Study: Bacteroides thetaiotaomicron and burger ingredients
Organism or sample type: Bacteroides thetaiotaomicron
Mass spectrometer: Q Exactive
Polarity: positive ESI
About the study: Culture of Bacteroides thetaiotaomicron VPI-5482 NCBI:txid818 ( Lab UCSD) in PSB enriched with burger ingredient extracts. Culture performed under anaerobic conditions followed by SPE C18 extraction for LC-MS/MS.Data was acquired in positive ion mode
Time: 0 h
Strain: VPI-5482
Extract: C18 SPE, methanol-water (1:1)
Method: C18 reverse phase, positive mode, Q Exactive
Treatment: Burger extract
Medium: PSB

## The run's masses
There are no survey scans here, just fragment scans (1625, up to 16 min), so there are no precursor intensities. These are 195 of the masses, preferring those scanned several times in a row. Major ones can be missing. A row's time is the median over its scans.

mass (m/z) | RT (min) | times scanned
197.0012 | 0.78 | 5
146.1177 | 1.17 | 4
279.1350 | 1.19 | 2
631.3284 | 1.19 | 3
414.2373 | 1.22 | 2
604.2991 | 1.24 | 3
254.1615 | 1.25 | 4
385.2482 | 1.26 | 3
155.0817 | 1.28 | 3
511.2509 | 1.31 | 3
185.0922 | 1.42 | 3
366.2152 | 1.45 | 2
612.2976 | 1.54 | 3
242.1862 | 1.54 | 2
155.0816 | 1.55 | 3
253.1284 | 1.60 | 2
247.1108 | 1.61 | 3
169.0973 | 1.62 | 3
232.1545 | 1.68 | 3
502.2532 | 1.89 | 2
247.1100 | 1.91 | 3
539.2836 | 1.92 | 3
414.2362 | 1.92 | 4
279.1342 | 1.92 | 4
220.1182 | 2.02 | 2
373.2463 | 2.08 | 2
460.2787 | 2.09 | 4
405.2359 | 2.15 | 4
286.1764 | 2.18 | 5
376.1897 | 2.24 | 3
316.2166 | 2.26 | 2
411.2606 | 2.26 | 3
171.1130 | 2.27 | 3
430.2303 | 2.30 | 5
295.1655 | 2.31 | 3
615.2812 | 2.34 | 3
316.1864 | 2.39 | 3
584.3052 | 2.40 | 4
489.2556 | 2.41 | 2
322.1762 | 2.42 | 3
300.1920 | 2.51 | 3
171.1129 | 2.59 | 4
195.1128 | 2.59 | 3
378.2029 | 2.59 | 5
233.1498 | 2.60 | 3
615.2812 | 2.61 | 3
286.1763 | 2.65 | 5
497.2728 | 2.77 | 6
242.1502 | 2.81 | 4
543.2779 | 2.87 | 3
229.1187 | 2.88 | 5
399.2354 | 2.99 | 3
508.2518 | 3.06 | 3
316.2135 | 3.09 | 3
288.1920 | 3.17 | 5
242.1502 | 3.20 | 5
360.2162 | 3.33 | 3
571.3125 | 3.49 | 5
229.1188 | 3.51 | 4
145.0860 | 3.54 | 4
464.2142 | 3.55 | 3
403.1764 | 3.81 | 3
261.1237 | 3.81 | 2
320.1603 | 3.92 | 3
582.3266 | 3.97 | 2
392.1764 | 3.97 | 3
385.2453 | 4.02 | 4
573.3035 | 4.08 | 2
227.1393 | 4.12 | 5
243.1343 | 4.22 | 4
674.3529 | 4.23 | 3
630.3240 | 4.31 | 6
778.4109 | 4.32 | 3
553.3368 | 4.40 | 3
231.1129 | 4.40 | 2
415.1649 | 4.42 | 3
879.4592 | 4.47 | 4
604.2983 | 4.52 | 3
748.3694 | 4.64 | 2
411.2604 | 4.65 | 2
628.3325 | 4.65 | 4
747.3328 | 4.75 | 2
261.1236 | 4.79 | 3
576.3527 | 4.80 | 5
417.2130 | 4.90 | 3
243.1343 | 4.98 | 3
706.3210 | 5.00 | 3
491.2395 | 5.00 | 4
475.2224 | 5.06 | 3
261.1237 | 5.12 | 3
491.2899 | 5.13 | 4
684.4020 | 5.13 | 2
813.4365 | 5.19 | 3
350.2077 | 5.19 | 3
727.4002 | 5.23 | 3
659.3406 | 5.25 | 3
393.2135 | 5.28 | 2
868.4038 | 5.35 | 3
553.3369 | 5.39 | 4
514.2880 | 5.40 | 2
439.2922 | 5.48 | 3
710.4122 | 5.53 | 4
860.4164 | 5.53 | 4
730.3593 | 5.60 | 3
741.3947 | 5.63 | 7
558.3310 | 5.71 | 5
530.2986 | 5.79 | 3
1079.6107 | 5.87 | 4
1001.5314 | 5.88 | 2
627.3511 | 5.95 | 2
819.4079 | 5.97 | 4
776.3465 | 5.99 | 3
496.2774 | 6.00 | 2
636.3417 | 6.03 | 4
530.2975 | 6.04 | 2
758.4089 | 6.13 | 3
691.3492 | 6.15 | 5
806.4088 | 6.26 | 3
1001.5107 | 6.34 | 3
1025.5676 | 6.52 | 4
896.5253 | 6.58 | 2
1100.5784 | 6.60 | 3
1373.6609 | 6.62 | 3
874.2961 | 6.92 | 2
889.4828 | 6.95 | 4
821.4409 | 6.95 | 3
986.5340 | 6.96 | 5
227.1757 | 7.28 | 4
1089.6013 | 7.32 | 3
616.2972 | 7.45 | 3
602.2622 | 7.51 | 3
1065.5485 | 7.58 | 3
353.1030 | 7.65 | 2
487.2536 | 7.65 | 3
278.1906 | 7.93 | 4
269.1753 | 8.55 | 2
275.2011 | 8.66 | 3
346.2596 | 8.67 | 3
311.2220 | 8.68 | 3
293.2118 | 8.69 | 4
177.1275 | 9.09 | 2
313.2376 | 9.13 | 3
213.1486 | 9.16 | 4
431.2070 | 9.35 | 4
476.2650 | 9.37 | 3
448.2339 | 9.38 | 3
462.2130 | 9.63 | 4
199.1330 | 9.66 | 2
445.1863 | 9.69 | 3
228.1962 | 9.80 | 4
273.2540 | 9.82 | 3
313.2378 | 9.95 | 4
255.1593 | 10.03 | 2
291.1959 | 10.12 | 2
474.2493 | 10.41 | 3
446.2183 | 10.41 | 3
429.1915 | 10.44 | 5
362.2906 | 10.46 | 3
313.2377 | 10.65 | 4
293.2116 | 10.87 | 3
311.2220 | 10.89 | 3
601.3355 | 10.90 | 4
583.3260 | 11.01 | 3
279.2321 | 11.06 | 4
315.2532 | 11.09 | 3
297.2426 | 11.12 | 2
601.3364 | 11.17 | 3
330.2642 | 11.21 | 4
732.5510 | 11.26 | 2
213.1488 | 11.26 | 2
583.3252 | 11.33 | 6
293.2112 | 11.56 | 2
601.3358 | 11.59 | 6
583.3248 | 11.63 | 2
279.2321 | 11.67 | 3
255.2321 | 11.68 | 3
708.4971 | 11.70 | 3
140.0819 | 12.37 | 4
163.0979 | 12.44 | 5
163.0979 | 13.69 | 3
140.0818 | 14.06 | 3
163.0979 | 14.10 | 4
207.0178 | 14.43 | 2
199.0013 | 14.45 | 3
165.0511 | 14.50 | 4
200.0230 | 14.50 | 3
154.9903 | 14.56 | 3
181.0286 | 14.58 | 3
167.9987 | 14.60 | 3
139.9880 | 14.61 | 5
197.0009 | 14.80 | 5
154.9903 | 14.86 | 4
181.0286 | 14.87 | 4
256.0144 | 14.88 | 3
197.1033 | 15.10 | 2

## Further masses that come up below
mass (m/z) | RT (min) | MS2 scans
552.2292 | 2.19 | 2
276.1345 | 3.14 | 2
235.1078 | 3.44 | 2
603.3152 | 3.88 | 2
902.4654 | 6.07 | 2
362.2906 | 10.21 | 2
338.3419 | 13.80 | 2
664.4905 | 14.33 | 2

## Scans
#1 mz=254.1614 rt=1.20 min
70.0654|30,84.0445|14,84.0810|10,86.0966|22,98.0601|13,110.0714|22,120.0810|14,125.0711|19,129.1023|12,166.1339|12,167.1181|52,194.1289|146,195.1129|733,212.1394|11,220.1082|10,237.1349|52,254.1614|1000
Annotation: Tentatively Verpacamide A, NC(N)=NCCCC1NC(=O)C2CCCN2C1=O or a related isomer (C11H19N5O2, [M+H]+). Confidence 0.60.
Fragment ions:
70.0654 C4H8N+ loss of C7H12N4O2
167.1181 C9H15N2O+ loss of C2H5N3O
194.1289 C10H16N3O+ loss of CH4N2O
195.1129 C10H15N2O2+ loss of CH5N3
237.1349 C11H17N4O2+ loss of NH3
254.1614 precursor

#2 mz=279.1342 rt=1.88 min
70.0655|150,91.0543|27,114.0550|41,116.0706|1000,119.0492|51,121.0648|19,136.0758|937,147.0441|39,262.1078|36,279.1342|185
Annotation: [M+H]+, C14H18N2O4, NC(Cc1ccc(O)cc1)C(=O)N1CCCC1C(=O)O, tyrosyl-proline [level 2].
Fragment ions:
70.0655 C4H8N+ pyrrolinium (proline/pyrrolidine immonium)
91.0543 C7H7+ benzyl/tropylium
114.0550 C5H8NO2+ (*N1CCCC1C(=O)O)
116.0706 C5H10NO2+ (*N1CCCC1C(=O)O)
119.0492 C8H7O+ loss of C6H12N2O3
121.0648 C8H9O+ loss of C6H10N2O3
136.0758 C8H10NO+ tyrosine immonium
147.0441 C9H7O2+ loss of C5H12N2O2
262.1078 C14H16NO4+ loss of NH3
279.1342 precursor

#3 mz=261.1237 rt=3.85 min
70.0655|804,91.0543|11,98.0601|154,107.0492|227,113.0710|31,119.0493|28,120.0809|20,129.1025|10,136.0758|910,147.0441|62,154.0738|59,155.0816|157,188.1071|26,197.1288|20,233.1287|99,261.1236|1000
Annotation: Neutral formula C14H16N2O3 ([M+H]+); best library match cyclo(tyrosyl-prolyl), SMILES O=C1C(Cc2ccc(O)cc2)N=C(O)C2CCCN12.
Fragment ions:
70.0655 C4H8N+ pyrrolinium (proline/pyrrolidine immonium)
98.0601 C5H8NO+ loss of C9H9NO2
107.0492 C7H7O+ hydroxybenzyl
113.0710 C5H9N2O+ loss of C9H8O2
119.0493 C8H7O+ loss of C6H10N2O2
136.0758 C8H10NO+ tyrosine immonium
147.0441 C9H7O2+ loss of C5H10N2O
155.0816 C7H11N2O2+ (*C1N=C(O)C2CCCN2C1=O)
188.1071 C12H14NO+ loss of C2H3NO2
233.1287 C13H17N2O2+ loss of CO
261.1236 precursor

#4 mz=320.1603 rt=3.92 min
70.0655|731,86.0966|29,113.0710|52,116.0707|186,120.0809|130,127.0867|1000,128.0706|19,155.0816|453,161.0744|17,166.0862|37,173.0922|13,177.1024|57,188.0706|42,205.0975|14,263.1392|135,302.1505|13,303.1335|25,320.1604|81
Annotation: Tentatively Gly-Phe-Pro, NCC(=O)NC(Cc1ccccc1)C(=O)N1CCCC1C(=O)O or a related isomer (C16H21N3O4, [M+H]+). Confidence 0.52.
Fragment ions:
70.0655 C4H8N+
113.0710 C5H9N2O+
116.0707 C5H10NO2+
120.0809 C8H10N+
127.0867 C6H11N2O+ loss of C10H11NO3
155.0816 C7H11N2O2+ loss of C9H11NO2
177.1024 C10H13N2O+ loss of C6H9NO3
188.0706 C11H10NO2+ loss of C5H12N2O2
263.1392 C14H19N2O3+ loss of C2H3NO
320.1604 precursor
Structure candidates for C16H21N3O4 [M+H]+, most likely first:
34% Gly-Phe-Pro, NCC(=O)NC(Cc1ccccc1)C(=O)N1CCCC1C(=O)O
15% Gly-Pro-Phe, NCC(=O)N1CCCC1C(=O)NC(Cc1ccccc1)C(=O)O
51% not listed

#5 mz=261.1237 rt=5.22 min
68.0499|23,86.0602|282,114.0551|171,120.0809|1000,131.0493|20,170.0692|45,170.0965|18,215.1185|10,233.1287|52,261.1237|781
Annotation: Level 3: C14H16N2O3 | [M+H]+ | cyclo(Phe-4-Hyp) or isomer | O=C1NC(Cc2ccccc2)C(=O)N2CC(O)CC12 The isomer cyclo(-L-Phe-D-6-Hyp) (O=C1C(Cc2ccccc2)NC(=O)C2(O)CCCN12) fits about as well.
Fragment ions:
114.0551 C5H8NO2+ loss of C9H9NO
120.0809 C8H10N+ loss of C6H7NO3
131.0493 C9H7O+ loss of C5H10N2O2
215.1185 C13H15N2O+ loss of CH2O2
233.1287 C13H17N2O2+ loss of CO
261.1237 precursor

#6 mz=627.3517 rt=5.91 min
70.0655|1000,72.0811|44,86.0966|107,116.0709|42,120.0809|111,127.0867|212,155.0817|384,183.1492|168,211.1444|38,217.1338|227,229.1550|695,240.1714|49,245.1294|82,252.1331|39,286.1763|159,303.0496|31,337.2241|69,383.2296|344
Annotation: Likely Isoleucine, L-prolyl-phenylalanyl-prolylglycyl-prolyl-, CCC(C)C(NC(=O)C1CCCN1C(=O)CNC(=O)C1CCCN1C(=O)C(Cc1ccccc1)NC(=O)C1CCCN1)C(=O)O or a close isomer (C32H46N6O7, [M+H]+). Confidence 0.74.
Fragment ions:
70.0655 C4H8N+
72.0811 C4H10N+
86.0966 C5H12N+
116.0709 C5H10NO2+
120.0809 C8H10N+
127.0867 C6H11N2O+
155.0817 C7H11N2O2+
183.1492 C10H19N2O+
217.1338 C13H17N2O+
229.1550 C11H21N2O3+
240.1714 C12H22N3O2+
245.1294 C14H17N2O2+
286.1763 C13H24N3O4+
337.2241 C17H29N4O3+
383.2296 C18H31N4O5+

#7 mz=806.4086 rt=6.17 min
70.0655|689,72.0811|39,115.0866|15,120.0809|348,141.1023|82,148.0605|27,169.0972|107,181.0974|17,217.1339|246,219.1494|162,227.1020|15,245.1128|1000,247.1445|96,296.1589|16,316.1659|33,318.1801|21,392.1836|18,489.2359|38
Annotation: Likely CC(NC(=O)C(NC(=O)C(N)Cc1ccccc1)C(C)C)C(=O)N1CCCC1C(=O)NC(Cc1ccccc1)C(=O)N1CCCC1C(=O)NC(CCC(=O)O)C(=O)O or a close isomer (C41H55N7O10, [M+H]+). Confidence 0.74. Class: Carboxylic acids and derivatives.
Fragment ions:
70.0655 C4H8N+
120.0809 C8H10N+
141.1023 C7H13N2O+
169.0972 C8H13N2O2+
217.1339 C13H17N2O+
219.1494 C13H19N2O+
245.1128 C10H17N2O5+
247.1445 C14H19N2O2+

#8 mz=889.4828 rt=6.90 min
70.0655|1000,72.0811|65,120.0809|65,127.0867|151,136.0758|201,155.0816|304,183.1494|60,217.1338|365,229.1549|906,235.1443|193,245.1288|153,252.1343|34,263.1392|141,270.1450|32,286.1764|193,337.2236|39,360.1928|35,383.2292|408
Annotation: Tentatively CCC(C)C(NC(=O)C1CCCN1C(=O)CNC(=O)C1CCCN1C(=O)C(Cc1ccccc1)NC(=O)C1CCCN1C(=O)C(Cc1ccc(O)cc1)NC(=O)C(N)C(C)C)C(=O)O or a related isomer (C46H64N8O10, [M+H]+). Confidence 0.52. Class: Carboxylic acids and derivatives.
Fragment ions:
70.0655 C4H8N+
72.0811 C4H10N+
120.0809 C8H10N+
127.0867 C6H11N2O+
136.0758 C8H10NO+
155.0816 C7H11N2O2+
183.1494 C10H19N2O+
217.1338 C13H17N2O+
229.1549 C11H21N2O3+
235.1443 C13H19N2O2+
245.1288 C14H17N2O2+
263.1392 C14H19N2O3+
286.1764 C13H24N3O4+
Structure candidates for C46H64N8O10 [M+H]+, most likely first:
23% CCC(C)C(NC(=O)C1CCCN1C(=O)CNC(=O)C1CCCN1C(=O)C(Cc1ccccc1)NC(=O)C1CCCN1C(=O)C(Cc1ccc(O)cc1)NC(=O)C(N)C(C)C)C(=O)O
3% CCC(C)C(NC(=O)C1CCCN1C(=O)CNC(=O)C1CCCN1C(=O)C(Cc1ccccc1)NC(=O)C1CCCN1C(=O)C(NC(=O)C(N)Cc1ccc(O)cc1)C(C)C)C(=O)O (in silico)
74% not listed

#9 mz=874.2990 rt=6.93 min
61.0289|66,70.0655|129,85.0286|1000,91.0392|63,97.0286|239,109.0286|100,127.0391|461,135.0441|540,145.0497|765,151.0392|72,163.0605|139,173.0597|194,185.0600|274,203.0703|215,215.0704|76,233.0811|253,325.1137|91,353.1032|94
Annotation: Tentatively OCC1OC(OCC2OC(Oc3cc4c(cc3C3OCC5C(c6ccc7c(c6)OCO7)OCC35)OCO4)C(OC3OC(CO)C(O)C(O)C3O)C(O)C2O)C(O)C(O)C1O or a related isomer (C38H48O22, [M+NH4]+). Confidence 0.52.
Fragment ions:
61.0289 C2H5O2+
85.0286 C4H5O2+
91.0392 C3H7O3+
97.0286 C5H5O2+
109.0286 C6H5O2+
127.0391 C6H7O3+
135.0441 C8H7O2+
145.0497 C6H9O4+
151.0392 C8H7O3+
163.0605 C6H11O5+
173.0597 C11H9O2+
185.0600 C12H9O2+
203.0703 C12H11O3+
215.0704 C13H11O3+
233.0811 C13H13O4+
325.1137 C12H21O10+
353.1032 C20H17O6+
Structure candidates for C38H48O22 [M+NH4]+, most likely first:
24% OCC1OC(OCC2OC(Oc3cc4c(cc3C3OCC5C(c6ccc7c(c6)OCO7)OCC35)OCO4)C(OC3OC(CO)C(O)C(O)C3O)C(O)C2O)C(O)C(O)C1O
12% OCC1OC(OCC2OC(Oc3cc4c(cc3C3OCC5C(c6ccc7c(c6)OCO7)OCC35)OCO4)C(O)C(OC3OC(CO)C(O)C(O)C3O)C2O)C(O)C(O)C1O
11% OCC1OC(OCC2OC(OCC3OC(Oc4cc5c(cc4C4OCC6C(c7ccc8c(c7)OCO8)OCC46)OCO5)C(O)C(O)C3O)C(O)C(O)C2O)C(O)C(O)C1O
5% OCC1OC(OCC2OC(Oc3cc(C4OCC5C(c6ccc7c(c6)OCO7)OCC45)cc4c3OCO4)C(OC3OC(CO)C(O)C(O)C3O)C(O)C2O)C(O)C(O)C1O
48% not listed

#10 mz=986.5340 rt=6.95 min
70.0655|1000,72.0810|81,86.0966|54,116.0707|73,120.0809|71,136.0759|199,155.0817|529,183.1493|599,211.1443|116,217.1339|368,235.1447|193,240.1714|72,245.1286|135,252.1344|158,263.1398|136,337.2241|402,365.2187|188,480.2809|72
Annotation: Tentatively CCC(C)C(NC(=O)C1CCCN1C(=O)CNC(=O)C1CCCN1C(=O)C(Cc1ccccc1)NC(=O)C1CCCN1C(=O)C(Cc1ccc(O)cc1)NC(=O)C(N)C(C)C)C(=O)N1CCCC1C(=O)O or a related isomer (C51H71N9O11, [M+H]+). Confidence 0.52.
Fragment ions:
70.0655 C4H8N+
72.0810 C4H10N+
86.0966 C5H12N+
116.0707 C5H10NO2+
120.0809 C8H10N+
136.0759 C8H10NO+
155.0817 C7H11N2O2+
183.1493 C10H19N2O+
211.1443 C11H19N2O2+
217.1339 C13H17N2O+
235.1447 C13H19N2O2+
240.1714 C12H22N3O2+
245.1286 C14H17N2O2+
252.1344 C12H18N3O3+
263.1398 C14H19N2O3+
337.2241 C17H29N4O3+
365.2187 C18H29N4O4+
Structure candidates for C51H71N9O11 [M+H]+, most likely first:
35% CCC(C)C(NC(=O)C1CCCN1C(=O)CNC(=O)C1CCCN1C(=O)C(Cc1ccccc1)NC(=O)C1CCCN1C(=O)C(Cc1ccc(O)cc1)NC(=O)C(N)C(C)C)C(=O)N1CCCC1C(=O)O
65% not listed

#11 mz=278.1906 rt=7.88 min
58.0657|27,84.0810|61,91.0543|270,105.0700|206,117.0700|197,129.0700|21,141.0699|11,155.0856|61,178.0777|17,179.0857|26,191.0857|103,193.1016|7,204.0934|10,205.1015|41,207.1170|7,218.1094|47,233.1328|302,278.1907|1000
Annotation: Putatively Amitriptyline (C20H23N, [M+H]+): CN(C)CCC=C1c2ccccc2CCc2ccccc21.
Fragment ions:
58.0657 C3H8N+ dimethyliminium
84.0810 C5H10N+ loss of C15H14
91.0543 C7H7+ benzyl/tropylium
105.0700 C8H9+ loss of C12H15N
117.0700 C9H9+ loss of C11H15N
129.0700 C10H9+ loss of C10H15N
141.0699 C11H9+ loss of C9H15N
155.0856 C12H11+ loss of C8H13N
179.0857 C14H11+ loss of C6H13N
191.0857 C15H11+ loss of C5H13N
193.1016 C15H13+ loss of C5H11N
205.1015 C16H13+ (*C=C1c2ccccc2CCc2ccccc21)
207.1170 C16H15+ (*C=C1c2ccccc2CCc2ccccc21)
218.1094 C17H14+•
233.1328 C18H17+ loss of C2H7N
278.1907 precursor

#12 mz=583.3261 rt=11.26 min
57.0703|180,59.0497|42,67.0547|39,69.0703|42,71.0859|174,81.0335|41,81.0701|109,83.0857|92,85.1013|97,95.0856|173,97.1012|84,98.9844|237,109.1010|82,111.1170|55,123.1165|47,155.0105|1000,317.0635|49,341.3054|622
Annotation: Probably LPI 18:0, C27H53O12P, as [M+H-H2O]+. Confidence 0.73.
Fragment ions:
57.0703 C4H9+
59.0497 C3H7O+
69.0703 C5H9+
71.0859 C5H11+
81.0335 C5H5O+
81.0701 C6H9+
83.0857 C6H11+
85.1013 C6H13+
95.0856 C7H11+
97.1012 C7H13+
98.9844 H4O4P+
109.1010 C8H13+
111.1170 C8H15+
123.1165 C9H15+
155.0105 C3H8O5P+
317.0635 C9H18O10P+
341.3054 C21H41O3+

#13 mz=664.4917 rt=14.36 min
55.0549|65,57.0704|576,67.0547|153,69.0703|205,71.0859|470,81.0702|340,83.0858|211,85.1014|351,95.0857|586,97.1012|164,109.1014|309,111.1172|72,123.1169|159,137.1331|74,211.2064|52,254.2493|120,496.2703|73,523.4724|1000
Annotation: phosphatidylethanolamine; PE 30:0; C35H70NO8P; [M+H]+.
Fragment ions:
55.0549 C4H7+
57.0704 C4H9+
67.0547 C5H7+
69.0703 C5H9+
71.0859 C5H11+
81.0702 C6H9+
83.0858 C6H11+
85.1014 C6H13+
95.0857 C7H11+
97.1012 C7H13+
109.1014 C8H13+
111.1172 C8H15+
123.1169 C9H15+
137.1331 C10H17+
211.2064 C14H27O+
523.4724 C33H63O4+ loss of C2H8NO4P

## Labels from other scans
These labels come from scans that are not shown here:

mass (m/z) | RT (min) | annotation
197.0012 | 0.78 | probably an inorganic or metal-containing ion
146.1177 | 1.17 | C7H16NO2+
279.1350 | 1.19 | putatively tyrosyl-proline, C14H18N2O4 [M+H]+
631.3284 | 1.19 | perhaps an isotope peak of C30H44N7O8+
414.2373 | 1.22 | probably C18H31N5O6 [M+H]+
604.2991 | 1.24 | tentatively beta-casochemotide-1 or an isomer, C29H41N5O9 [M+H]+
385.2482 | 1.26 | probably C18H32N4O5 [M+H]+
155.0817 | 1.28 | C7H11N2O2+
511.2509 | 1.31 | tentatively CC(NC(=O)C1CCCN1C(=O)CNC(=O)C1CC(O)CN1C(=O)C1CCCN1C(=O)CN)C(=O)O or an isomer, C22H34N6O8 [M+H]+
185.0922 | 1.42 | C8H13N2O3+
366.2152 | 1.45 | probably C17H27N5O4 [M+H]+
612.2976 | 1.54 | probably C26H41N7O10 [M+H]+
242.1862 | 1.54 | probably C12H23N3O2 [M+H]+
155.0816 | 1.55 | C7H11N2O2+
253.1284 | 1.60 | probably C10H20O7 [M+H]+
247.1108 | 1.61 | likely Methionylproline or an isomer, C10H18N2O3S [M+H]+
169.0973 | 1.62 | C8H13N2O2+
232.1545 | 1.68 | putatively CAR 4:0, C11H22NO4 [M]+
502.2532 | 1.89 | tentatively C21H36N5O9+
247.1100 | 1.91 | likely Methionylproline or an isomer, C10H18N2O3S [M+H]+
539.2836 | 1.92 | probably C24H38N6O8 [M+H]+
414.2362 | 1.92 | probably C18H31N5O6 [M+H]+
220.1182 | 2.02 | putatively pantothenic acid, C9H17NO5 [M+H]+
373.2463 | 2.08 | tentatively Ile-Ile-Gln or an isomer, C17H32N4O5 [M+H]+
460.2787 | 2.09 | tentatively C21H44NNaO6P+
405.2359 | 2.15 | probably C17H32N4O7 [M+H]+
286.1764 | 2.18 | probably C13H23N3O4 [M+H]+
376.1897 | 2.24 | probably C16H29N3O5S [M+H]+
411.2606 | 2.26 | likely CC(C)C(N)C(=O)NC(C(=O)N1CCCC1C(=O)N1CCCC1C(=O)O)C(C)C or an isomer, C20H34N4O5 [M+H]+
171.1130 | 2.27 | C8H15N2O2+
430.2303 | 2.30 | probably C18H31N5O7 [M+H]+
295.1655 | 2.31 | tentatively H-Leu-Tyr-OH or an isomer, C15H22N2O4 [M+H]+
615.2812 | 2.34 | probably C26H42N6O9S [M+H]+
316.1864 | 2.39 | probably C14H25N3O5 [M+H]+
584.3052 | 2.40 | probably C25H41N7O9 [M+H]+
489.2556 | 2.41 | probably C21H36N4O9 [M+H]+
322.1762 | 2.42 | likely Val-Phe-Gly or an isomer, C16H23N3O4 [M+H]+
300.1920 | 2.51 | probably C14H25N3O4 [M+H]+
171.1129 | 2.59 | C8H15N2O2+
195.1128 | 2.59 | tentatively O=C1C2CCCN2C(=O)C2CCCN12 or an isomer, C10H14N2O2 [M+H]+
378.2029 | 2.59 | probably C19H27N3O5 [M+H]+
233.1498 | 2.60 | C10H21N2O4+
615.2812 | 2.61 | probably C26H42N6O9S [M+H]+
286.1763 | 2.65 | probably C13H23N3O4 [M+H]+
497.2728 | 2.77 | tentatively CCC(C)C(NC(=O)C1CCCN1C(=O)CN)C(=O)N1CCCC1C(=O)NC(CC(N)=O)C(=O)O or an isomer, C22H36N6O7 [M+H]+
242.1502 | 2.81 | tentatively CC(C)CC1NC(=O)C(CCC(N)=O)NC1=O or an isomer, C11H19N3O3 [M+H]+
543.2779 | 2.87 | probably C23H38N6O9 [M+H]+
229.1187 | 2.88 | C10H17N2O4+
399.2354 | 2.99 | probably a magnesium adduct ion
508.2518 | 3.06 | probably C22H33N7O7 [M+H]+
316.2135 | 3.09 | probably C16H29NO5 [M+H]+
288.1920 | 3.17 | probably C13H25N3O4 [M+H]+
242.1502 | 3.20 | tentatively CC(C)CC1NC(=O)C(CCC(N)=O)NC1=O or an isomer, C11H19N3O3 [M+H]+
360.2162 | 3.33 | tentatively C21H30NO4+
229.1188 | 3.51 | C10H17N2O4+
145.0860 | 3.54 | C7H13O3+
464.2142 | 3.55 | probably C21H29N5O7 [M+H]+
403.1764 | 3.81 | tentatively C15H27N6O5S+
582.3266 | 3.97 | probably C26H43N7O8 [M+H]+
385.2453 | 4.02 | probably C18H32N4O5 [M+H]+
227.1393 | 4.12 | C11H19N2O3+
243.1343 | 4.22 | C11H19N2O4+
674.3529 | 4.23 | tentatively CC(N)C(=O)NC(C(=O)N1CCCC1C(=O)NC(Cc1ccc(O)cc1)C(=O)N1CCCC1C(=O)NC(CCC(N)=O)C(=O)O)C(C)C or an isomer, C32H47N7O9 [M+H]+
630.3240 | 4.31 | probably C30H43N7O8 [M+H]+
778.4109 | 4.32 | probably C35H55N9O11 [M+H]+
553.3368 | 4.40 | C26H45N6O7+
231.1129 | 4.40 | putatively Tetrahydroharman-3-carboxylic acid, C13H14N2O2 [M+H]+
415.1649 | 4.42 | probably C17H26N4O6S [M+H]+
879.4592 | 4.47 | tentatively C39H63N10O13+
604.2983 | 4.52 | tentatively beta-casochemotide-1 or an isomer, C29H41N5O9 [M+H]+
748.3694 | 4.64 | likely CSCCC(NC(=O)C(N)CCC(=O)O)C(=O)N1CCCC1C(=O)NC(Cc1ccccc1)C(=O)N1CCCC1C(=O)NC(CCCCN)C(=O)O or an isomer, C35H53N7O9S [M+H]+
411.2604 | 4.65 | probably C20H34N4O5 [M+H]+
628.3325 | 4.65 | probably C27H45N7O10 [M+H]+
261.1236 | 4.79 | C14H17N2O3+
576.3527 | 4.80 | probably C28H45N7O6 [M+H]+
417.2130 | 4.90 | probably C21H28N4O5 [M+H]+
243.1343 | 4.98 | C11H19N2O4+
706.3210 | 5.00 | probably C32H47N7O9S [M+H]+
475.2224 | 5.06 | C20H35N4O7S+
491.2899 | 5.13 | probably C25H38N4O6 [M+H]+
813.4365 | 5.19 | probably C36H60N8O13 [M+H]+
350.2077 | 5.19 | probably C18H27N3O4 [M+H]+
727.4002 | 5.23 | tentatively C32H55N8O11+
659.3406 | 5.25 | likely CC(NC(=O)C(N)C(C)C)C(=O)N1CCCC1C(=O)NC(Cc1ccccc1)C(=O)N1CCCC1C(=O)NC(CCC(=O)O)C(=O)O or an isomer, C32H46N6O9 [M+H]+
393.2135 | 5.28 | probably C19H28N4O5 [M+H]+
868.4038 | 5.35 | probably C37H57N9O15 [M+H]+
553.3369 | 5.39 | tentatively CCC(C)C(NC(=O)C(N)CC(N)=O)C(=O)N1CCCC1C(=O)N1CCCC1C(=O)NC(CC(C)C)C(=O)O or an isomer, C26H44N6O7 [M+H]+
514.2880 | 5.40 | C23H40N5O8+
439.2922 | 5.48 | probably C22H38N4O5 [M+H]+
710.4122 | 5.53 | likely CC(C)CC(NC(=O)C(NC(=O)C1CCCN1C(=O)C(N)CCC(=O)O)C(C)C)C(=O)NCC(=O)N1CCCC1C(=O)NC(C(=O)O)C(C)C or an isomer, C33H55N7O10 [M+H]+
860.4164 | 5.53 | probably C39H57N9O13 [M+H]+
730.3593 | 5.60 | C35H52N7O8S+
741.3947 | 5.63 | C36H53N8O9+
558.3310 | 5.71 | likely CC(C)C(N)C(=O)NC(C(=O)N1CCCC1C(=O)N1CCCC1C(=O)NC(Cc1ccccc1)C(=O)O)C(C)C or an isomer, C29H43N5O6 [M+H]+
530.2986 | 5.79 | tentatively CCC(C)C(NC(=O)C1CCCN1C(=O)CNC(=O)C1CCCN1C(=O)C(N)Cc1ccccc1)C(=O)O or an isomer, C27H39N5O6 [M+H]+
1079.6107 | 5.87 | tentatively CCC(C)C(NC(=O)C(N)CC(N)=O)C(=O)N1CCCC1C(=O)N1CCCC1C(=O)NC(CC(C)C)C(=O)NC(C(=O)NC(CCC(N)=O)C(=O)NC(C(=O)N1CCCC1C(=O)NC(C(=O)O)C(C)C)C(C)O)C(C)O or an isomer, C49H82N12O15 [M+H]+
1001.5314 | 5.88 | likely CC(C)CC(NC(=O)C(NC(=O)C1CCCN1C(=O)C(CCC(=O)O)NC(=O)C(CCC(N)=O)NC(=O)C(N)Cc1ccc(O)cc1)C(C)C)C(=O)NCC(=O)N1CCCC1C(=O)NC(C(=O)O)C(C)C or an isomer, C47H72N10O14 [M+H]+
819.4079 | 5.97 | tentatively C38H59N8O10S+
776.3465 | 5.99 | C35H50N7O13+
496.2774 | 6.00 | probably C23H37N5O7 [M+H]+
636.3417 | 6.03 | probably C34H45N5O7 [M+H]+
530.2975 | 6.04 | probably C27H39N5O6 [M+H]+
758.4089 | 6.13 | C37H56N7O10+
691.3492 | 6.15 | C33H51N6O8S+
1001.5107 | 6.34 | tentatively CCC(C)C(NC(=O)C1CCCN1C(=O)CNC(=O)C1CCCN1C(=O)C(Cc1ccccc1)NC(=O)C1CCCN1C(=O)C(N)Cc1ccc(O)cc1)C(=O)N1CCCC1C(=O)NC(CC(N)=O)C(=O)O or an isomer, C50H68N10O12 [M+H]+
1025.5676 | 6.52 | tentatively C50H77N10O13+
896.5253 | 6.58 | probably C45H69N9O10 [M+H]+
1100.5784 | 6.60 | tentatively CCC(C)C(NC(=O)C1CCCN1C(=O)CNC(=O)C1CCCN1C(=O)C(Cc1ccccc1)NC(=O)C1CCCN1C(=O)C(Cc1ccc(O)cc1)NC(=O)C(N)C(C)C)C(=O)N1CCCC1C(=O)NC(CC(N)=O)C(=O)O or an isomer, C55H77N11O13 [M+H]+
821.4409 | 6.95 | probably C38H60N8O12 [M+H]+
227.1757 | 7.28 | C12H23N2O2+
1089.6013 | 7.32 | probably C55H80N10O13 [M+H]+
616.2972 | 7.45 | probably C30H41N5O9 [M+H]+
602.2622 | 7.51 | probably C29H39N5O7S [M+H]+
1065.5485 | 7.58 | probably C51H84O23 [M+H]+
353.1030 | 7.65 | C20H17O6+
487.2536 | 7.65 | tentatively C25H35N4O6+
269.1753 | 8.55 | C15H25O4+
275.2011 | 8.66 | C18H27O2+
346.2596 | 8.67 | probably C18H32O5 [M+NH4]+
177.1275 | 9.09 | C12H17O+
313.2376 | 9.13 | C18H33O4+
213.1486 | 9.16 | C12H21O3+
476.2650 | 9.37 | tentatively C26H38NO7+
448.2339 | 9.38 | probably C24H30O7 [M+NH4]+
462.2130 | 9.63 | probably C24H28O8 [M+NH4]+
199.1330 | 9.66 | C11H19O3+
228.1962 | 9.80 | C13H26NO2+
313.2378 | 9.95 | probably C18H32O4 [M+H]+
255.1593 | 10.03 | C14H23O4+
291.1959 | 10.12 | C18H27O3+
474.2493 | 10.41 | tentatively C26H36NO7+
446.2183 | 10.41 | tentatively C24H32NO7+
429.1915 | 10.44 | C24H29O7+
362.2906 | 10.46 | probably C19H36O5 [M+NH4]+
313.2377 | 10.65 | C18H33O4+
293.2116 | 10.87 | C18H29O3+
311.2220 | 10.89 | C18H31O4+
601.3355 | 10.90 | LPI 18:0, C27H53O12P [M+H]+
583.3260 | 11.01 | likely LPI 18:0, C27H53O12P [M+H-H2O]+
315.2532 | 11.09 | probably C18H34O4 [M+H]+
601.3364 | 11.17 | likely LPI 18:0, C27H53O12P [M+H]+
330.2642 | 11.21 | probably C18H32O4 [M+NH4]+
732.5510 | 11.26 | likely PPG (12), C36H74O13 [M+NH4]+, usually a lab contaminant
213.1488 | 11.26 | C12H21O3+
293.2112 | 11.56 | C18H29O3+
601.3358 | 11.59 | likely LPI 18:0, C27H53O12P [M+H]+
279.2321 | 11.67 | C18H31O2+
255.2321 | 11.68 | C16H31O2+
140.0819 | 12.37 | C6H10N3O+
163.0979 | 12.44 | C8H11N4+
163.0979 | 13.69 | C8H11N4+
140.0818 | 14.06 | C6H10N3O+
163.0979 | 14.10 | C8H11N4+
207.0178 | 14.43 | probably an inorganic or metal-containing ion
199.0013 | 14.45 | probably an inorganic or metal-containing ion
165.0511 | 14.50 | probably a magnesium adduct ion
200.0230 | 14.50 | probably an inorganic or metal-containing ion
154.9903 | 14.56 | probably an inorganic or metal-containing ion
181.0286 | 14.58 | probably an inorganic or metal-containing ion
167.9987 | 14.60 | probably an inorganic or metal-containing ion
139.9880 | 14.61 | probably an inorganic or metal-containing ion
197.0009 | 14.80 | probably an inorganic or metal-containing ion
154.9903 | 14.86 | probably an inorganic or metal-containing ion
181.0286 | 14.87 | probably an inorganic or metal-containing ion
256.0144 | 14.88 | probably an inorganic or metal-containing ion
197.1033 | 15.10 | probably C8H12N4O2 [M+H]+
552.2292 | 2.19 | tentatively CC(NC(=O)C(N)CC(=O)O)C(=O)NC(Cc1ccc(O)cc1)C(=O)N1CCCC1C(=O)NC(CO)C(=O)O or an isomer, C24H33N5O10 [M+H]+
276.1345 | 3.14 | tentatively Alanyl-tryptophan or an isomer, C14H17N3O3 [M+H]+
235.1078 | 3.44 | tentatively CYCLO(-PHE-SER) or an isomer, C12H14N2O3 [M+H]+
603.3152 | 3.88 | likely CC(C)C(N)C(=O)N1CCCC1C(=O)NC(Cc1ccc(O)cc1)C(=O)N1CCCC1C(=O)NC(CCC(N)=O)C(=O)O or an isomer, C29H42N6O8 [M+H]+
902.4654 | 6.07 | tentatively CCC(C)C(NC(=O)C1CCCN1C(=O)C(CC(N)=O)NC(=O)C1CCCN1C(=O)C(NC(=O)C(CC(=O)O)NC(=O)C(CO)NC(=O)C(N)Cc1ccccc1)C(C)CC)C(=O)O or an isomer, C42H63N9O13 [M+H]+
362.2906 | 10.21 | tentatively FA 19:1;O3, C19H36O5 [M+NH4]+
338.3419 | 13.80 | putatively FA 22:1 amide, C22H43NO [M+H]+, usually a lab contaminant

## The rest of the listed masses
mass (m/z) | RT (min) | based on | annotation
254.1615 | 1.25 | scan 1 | tentatively Verpacamide A or an isomer, C11H19N5O2 [M+H]+
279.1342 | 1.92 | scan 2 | putatively tyrosyl-proline, C14H18N2O4 [M+H]+
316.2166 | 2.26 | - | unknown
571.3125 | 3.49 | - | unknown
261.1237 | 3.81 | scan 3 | putatively cyclo(tyrosyl-prolyl), C14H16N2O3 [M+H]+
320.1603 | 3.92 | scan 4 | tentatively Gly-Phe-Pro or an isomer, C16H21N3O4 [M+H]+
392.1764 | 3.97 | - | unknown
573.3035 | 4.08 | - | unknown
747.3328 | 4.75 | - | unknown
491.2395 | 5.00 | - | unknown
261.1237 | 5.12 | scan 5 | tentatively cyclo(Phe-4-Hyp) or an isomer, C14H16N2O3 [M+H]+
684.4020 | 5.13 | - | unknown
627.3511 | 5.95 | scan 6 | likely Isoleucine, L-prolyl-phenylalanyl-prolylglycyl-prolyl- or an isomer, C32H46N6O7 [M+H]+
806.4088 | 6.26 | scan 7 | likely CC(NC(=O)C(NC(=O)C(N)Cc1ccccc1)C(C)C)C(=O)N1CCCC1C(=O)NC(Cc1ccccc1)C(=O)N1CCCC1C(=O)NC(CCC(=O)O)C(=O)O or an isomer, C41H55N7O10 [M+H]+
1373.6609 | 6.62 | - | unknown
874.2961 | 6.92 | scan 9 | tentatively OCC1OC(OCC2OC(Oc3cc4c(cc3C3OCC5C(c6ccc7c(c6)OCO7)OCC35)OCO4)C(OC3OC(CO)C(O)C(O)C3O)C(O)C2O)C(O)C(O)C1O or an isomer, C38H48O22 [M+NH4]+
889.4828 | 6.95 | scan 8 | tentatively CCC(C)C(NC(=O)C1CCCN1C(=O)CNC(=O)C1CCCN1C(=O)C(Cc1ccccc1)NC(=O)C1CCCN1C(=O)C(Cc1ccc(O)cc1)NC(=O)C(N)C(C)C)C(=O)O or an isomer, C46H64N8O10 [M+H]+
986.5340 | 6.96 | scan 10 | tentatively CCC(C)C(NC(=O)C1CCCN1C(=O)CNC(=O)C1CCCN1C(=O)C(Cc1ccccc1)NC(=O)C1CCCN1C(=O)C(Cc1ccc(O)cc1)NC(=O)C(N)C(C)C)C(=O)N1CCCC1C(=O)O or an isomer, C51H71N9O11 [M+H]+
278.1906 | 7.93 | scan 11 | putatively Amitriptyline, C20H23N [M+H]+
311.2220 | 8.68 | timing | probably [M+H-H2O]+ of the molecule that gives 346.2596 (C18H32O5)
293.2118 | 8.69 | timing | probably [M+H-2H2O]+ of the molecule that gives 346.2596 (C18H32O5)
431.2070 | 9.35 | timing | probably [M+H]+ of the molecule that gives 448.2339 (C24H30O7)
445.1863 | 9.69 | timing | probably [M+H]+ of the molecule that gives 462.2130 (C24H28O8)
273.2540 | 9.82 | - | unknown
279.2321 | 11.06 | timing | probably [M+H-2H2O]+ of the molecule that gives 315.2532 (C18H34O4)
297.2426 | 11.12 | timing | probably [M+H-H2O]+ of the molecule that gives 315.2532 (C18H34O4)
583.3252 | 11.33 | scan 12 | likely LPI 18:0, C27H53O12P [M+H-H2O]+
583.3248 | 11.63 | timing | probably [M+H-H2O]+ of the molecule that gives 601.3358 (likely LPI 18:0)
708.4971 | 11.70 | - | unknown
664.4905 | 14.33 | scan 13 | PE 30:0, C35H70NO8P [M+H]+

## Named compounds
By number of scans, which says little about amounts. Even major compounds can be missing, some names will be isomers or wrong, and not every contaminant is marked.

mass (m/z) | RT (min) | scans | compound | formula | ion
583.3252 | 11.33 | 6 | likely LPI 18:0 | C27H53O12P | [M+H-H2O]+
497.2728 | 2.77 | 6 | tentatively CCC(C)C(NC(=O)C1CCCN1C(=O)CN)C(=O)N1CCCC1C(=O)NC(CC(N)=O)C(=O)O or an isomer | C22H36N6O7 | [M+H]+
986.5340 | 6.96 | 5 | tentatively CCC(C)C(NC(=O)C1CCCN1C(=O)CNC(=O)C1CCCN1C(=O)C(Cc1ccccc1)NC(=O)C1CCCN1C(=O)C(Cc1ccc(O)cc1)NC(=O)C(N)C(C)C)C(=O)N1CCCC1C(=O)O or an isomer | C51H71N9O11 | [M+H]+
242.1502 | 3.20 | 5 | tentatively CC(C)CC1NC(=O)C(CCC(N)=O)NC1=O or an isomer | C11H19N3O3 | [M+H]+
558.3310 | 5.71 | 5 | likely CC(C)C(N)C(=O)NC(C(=O)N1CCCC1C(=O)N1CCCC1C(=O)NC(Cc1ccccc1)C(=O)O)C(C)C or an isomer | C29H43N5O6 | [M+H]+
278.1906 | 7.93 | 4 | putatively Amitriptyline | C20H23N | [M+H]+
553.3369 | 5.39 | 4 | tentatively CCC(C)C(NC(=O)C(N)CC(N)=O)C(=O)N1CCCC1C(=O)N1CCCC1C(=O)NC(CC(C)C)C(=O)O or an isomer | C26H44N6O7 | [M+H]+
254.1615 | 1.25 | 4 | tentatively Verpacamide A or an isomer | C11H19N5O2 | [M+H]+
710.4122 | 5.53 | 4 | likely CC(C)CC(NC(=O)C(NC(=O)C1CCCN1C(=O)C(N)CCC(=O)O)C(C)C)C(=O)NCC(=O)N1CCCC1C(=O)NC(C(=O)O)C(C)C or an isomer | C33H55N7O10 | [M+H]+
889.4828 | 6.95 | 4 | tentatively CCC(C)C(NC(=O)C1CCCN1C(=O)CNC(=O)C1CCCN1C(=O)C(Cc1ccccc1)NC(=O)C1CCCN1C(=O)C(Cc1ccc(O)cc1)NC(=O)C(N)C(C)C)C(=O)O or an isomer | C46H64N8O10 | [M+H]+
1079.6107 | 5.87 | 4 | tentatively CCC(C)C(NC(=O)C(N)CC(N)=O)C(=O)N1CCCC1C(=O)N1CCCC1C(=O)NC(CC(C)C)C(=O)NC(C(=O)NC(CCC(N)=O)C(=O)NC(C(=O)N1CCCC1C(=O)NC(C(=O)O)C(C)C)C(C)O)C(C)O or an isomer | C49H82N12O15 | [M+H]+
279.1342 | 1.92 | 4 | putatively tyrosyl-proline | C14H18N2O4 | [M+H]+
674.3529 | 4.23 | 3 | tentatively CC(N)C(=O)NC(C(=O)N1CCCC1C(=O)NC(Cc1ccc(O)cc1)C(=O)N1CCCC1C(=O)NC(CCC(N)=O)C(=O)O)C(C)C or an isomer | C32H47N7O9 | [M+H]+
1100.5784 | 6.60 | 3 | tentatively CCC(C)C(NC(=O)C1CCCN1C(=O)CNC(=O)C1CCCN1C(=O)C(Cc1ccccc1)NC(=O)C1CCCN1C(=O)C(Cc1ccc(O)cc1)NC(=O)C(N)C(C)C)C(=O)N1CCCC1C(=O)NC(CC(N)=O)C(=O)O or an isomer | C55H77N11O13 | [M+H]+
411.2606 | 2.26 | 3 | likely CC(C)C(N)C(=O)NC(C(=O)N1CCCC1C(=O)N1CCCC1C(=O)O)C(C)C or an isomer | C20H34N4O5 | [M+H]+
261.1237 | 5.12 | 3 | tentatively cyclo(Phe-4-Hyp) or an isomer | C14H16N2O3 | [M+H]+
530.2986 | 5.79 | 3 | tentatively CCC(C)C(NC(=O)C1CCCN1C(=O)CNC(=O)C1CCCN1C(=O)C(N)Cc1ccccc1)C(=O)O or an isomer | C27H39N5O6 | [M+H]+
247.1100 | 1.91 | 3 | likely Methionylproline or an isomer | C10H18N2O3S | [M+H]+
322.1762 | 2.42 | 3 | likely Val-Phe-Gly or an isomer | C16H23N3O4 | [M+H]+
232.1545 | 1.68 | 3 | putatively CAR 4:0 | C11H22NO4 | [M]+
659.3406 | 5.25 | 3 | likely CC(NC(=O)C(N)C(C)C)C(=O)N1CCCC1C(=O)NC(Cc1ccccc1)C(=O)N1CCCC1C(=O)NC(CCC(=O)O)C(=O)O or an isomer | C32H46N6O9 | [M+H]+
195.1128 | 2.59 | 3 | tentatively O=C1C2CCCN2C(=O)C2CCCN12 or an isomer | C10H14N2O2 | [M+H]+
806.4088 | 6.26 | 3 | likely CC(NC(=O)C(NC(=O)C(N)Cc1ccccc1)C(C)C)C(=O)N1CCCC1C(=O)NC(Cc1ccccc1)C(=O)N1CCCC1C(=O)NC(CCC(=O)O)C(=O)O or an isomer | C41H55N7O10 | [M+H]+
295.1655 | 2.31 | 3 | tentatively H-Leu-Tyr-OH or an isomer | C15H22N2O4 | [M+H]+
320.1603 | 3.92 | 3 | tentatively Gly-Phe-Pro or an isomer | C16H21N3O4 | [M+H]+
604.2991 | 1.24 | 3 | tentatively beta-casochemotide-1 or an isomer | C29H41N5O9 | [M+H]+
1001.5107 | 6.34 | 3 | tentatively CCC(C)C(NC(=O)C1CCCN1C(=O)CNC(=O)C1CCCN1C(=O)C(Cc1ccccc1)NC(=O)C1CCCN1C(=O)C(N)Cc1ccc(O)cc1)C(=O)N1CCCC1C(=O)NC(CC(N)=O)C(=O)O or an isomer | C50H68N10O12 | [M+H]+
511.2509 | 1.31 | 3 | tentatively CC(NC(=O)C1CCCN1C(=O)CNC(=O)C1CC(O)CN1C(=O)C1CCCN1C(=O)CN)C(=O)O or an isomer | C22H34N6O8 | [M+H]+
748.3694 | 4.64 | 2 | likely CSCCC(NC(=O)C(N)CCC(=O)O)C(=O)N1CCCC1C(=O)NC(Cc1ccccc1)C(=O)N1CCCC1C(=O)NC(CCCCN)C(=O)O or an isomer | C35H53N7O9S | [M+H]+
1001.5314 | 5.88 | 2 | likely CC(C)CC(NC(=O)C(NC(=O)C1CCCN1C(=O)C(CCC(=O)O)NC(=O)C(CCC(N)=O)NC(=O)C(N)Cc1ccc(O)cc1)C(C)C)C(=O)NCC(=O)N1CCCC1C(=O)NC(C(=O)O)C(C)C or an isomer | C47H72N10O14 | [M+H]+
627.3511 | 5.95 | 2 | likely Isoleucine, L-prolyl-phenylalanyl-prolylglycyl-prolyl- or an isomer | C32H46N6O7 | [M+H]+
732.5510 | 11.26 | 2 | likely PPG (12), usually a lab contaminant | C36H74O13 | [M+NH4]+
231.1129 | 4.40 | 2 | putatively Tetrahydroharman-3-carboxylic acid | C13H14N2O2 | [M+H]+
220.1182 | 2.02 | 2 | putatively pantothenic acid | C9H17NO5 | [M+H]+
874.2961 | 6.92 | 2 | tentatively OCC1OC(OCC2OC(Oc3cc4c(cc3C3OCC5C(c6ccc7c(c6)OCO7)OCC35)OCO4)C(OC3OC(CO)C(O)C(O)C3O)C(O)C2O)C(O)C(O)C1O or an isomer | C38H48O22 | [M+NH4]+
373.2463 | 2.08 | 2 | tentatively Ile-Ile-Gln or an isomer | C17H32N4O5 | [M+H]+
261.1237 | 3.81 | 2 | putatively cyclo(tyrosyl-prolyl) | C14H16N2O3 | [M+H]+
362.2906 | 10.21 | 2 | tentatively FA 19:1;O3 | C19H36O5 | [M+NH4]+
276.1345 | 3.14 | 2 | tentatively Alanyl-tryptophan or an isomer | C14H17N3O3 | [M+H]+
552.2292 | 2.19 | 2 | tentatively CC(NC(=O)C(N)CC(=O)O)C(=O)NC(Cc1ccc(O)cc1)C(=O)N1CCCC1C(=O)NC(CO)C(=O)O or an isomer | C24H33N5O10 | [M+H]+
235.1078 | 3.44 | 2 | tentatively CYCLO(-PHE-SER) or an isomer | C12H14N2O3 | [M+H]+
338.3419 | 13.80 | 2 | putatively FA 22:1 amide, usually a lab contaminant | C22H43NO | [M+H]+
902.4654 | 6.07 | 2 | tentatively CCC(C)C(NC(=O)C1CCCN1C(=O)C(CC(N)=O)NC(=O)C1CCCN1C(=O)C(NC(=O)C(CC(=O)O)NC(=O)C(CO)NC(=O)C(N)Cc1ccccc1)C(C)CC)C(=O)O or an isomer | C42H63N9O13 | [M+H]+
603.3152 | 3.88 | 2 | likely CC(C)C(N)C(=O)N1CCCC1C(=O)NC(Cc1ccc(O)cc1)C(=O)N1CCCC1C(=O)NC(CCC(N)=O)C(=O)O or an isomer | C29H42N6O8 | [M+H]+
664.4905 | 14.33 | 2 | PE 30:0 | C35H70NO8P | [M+H]+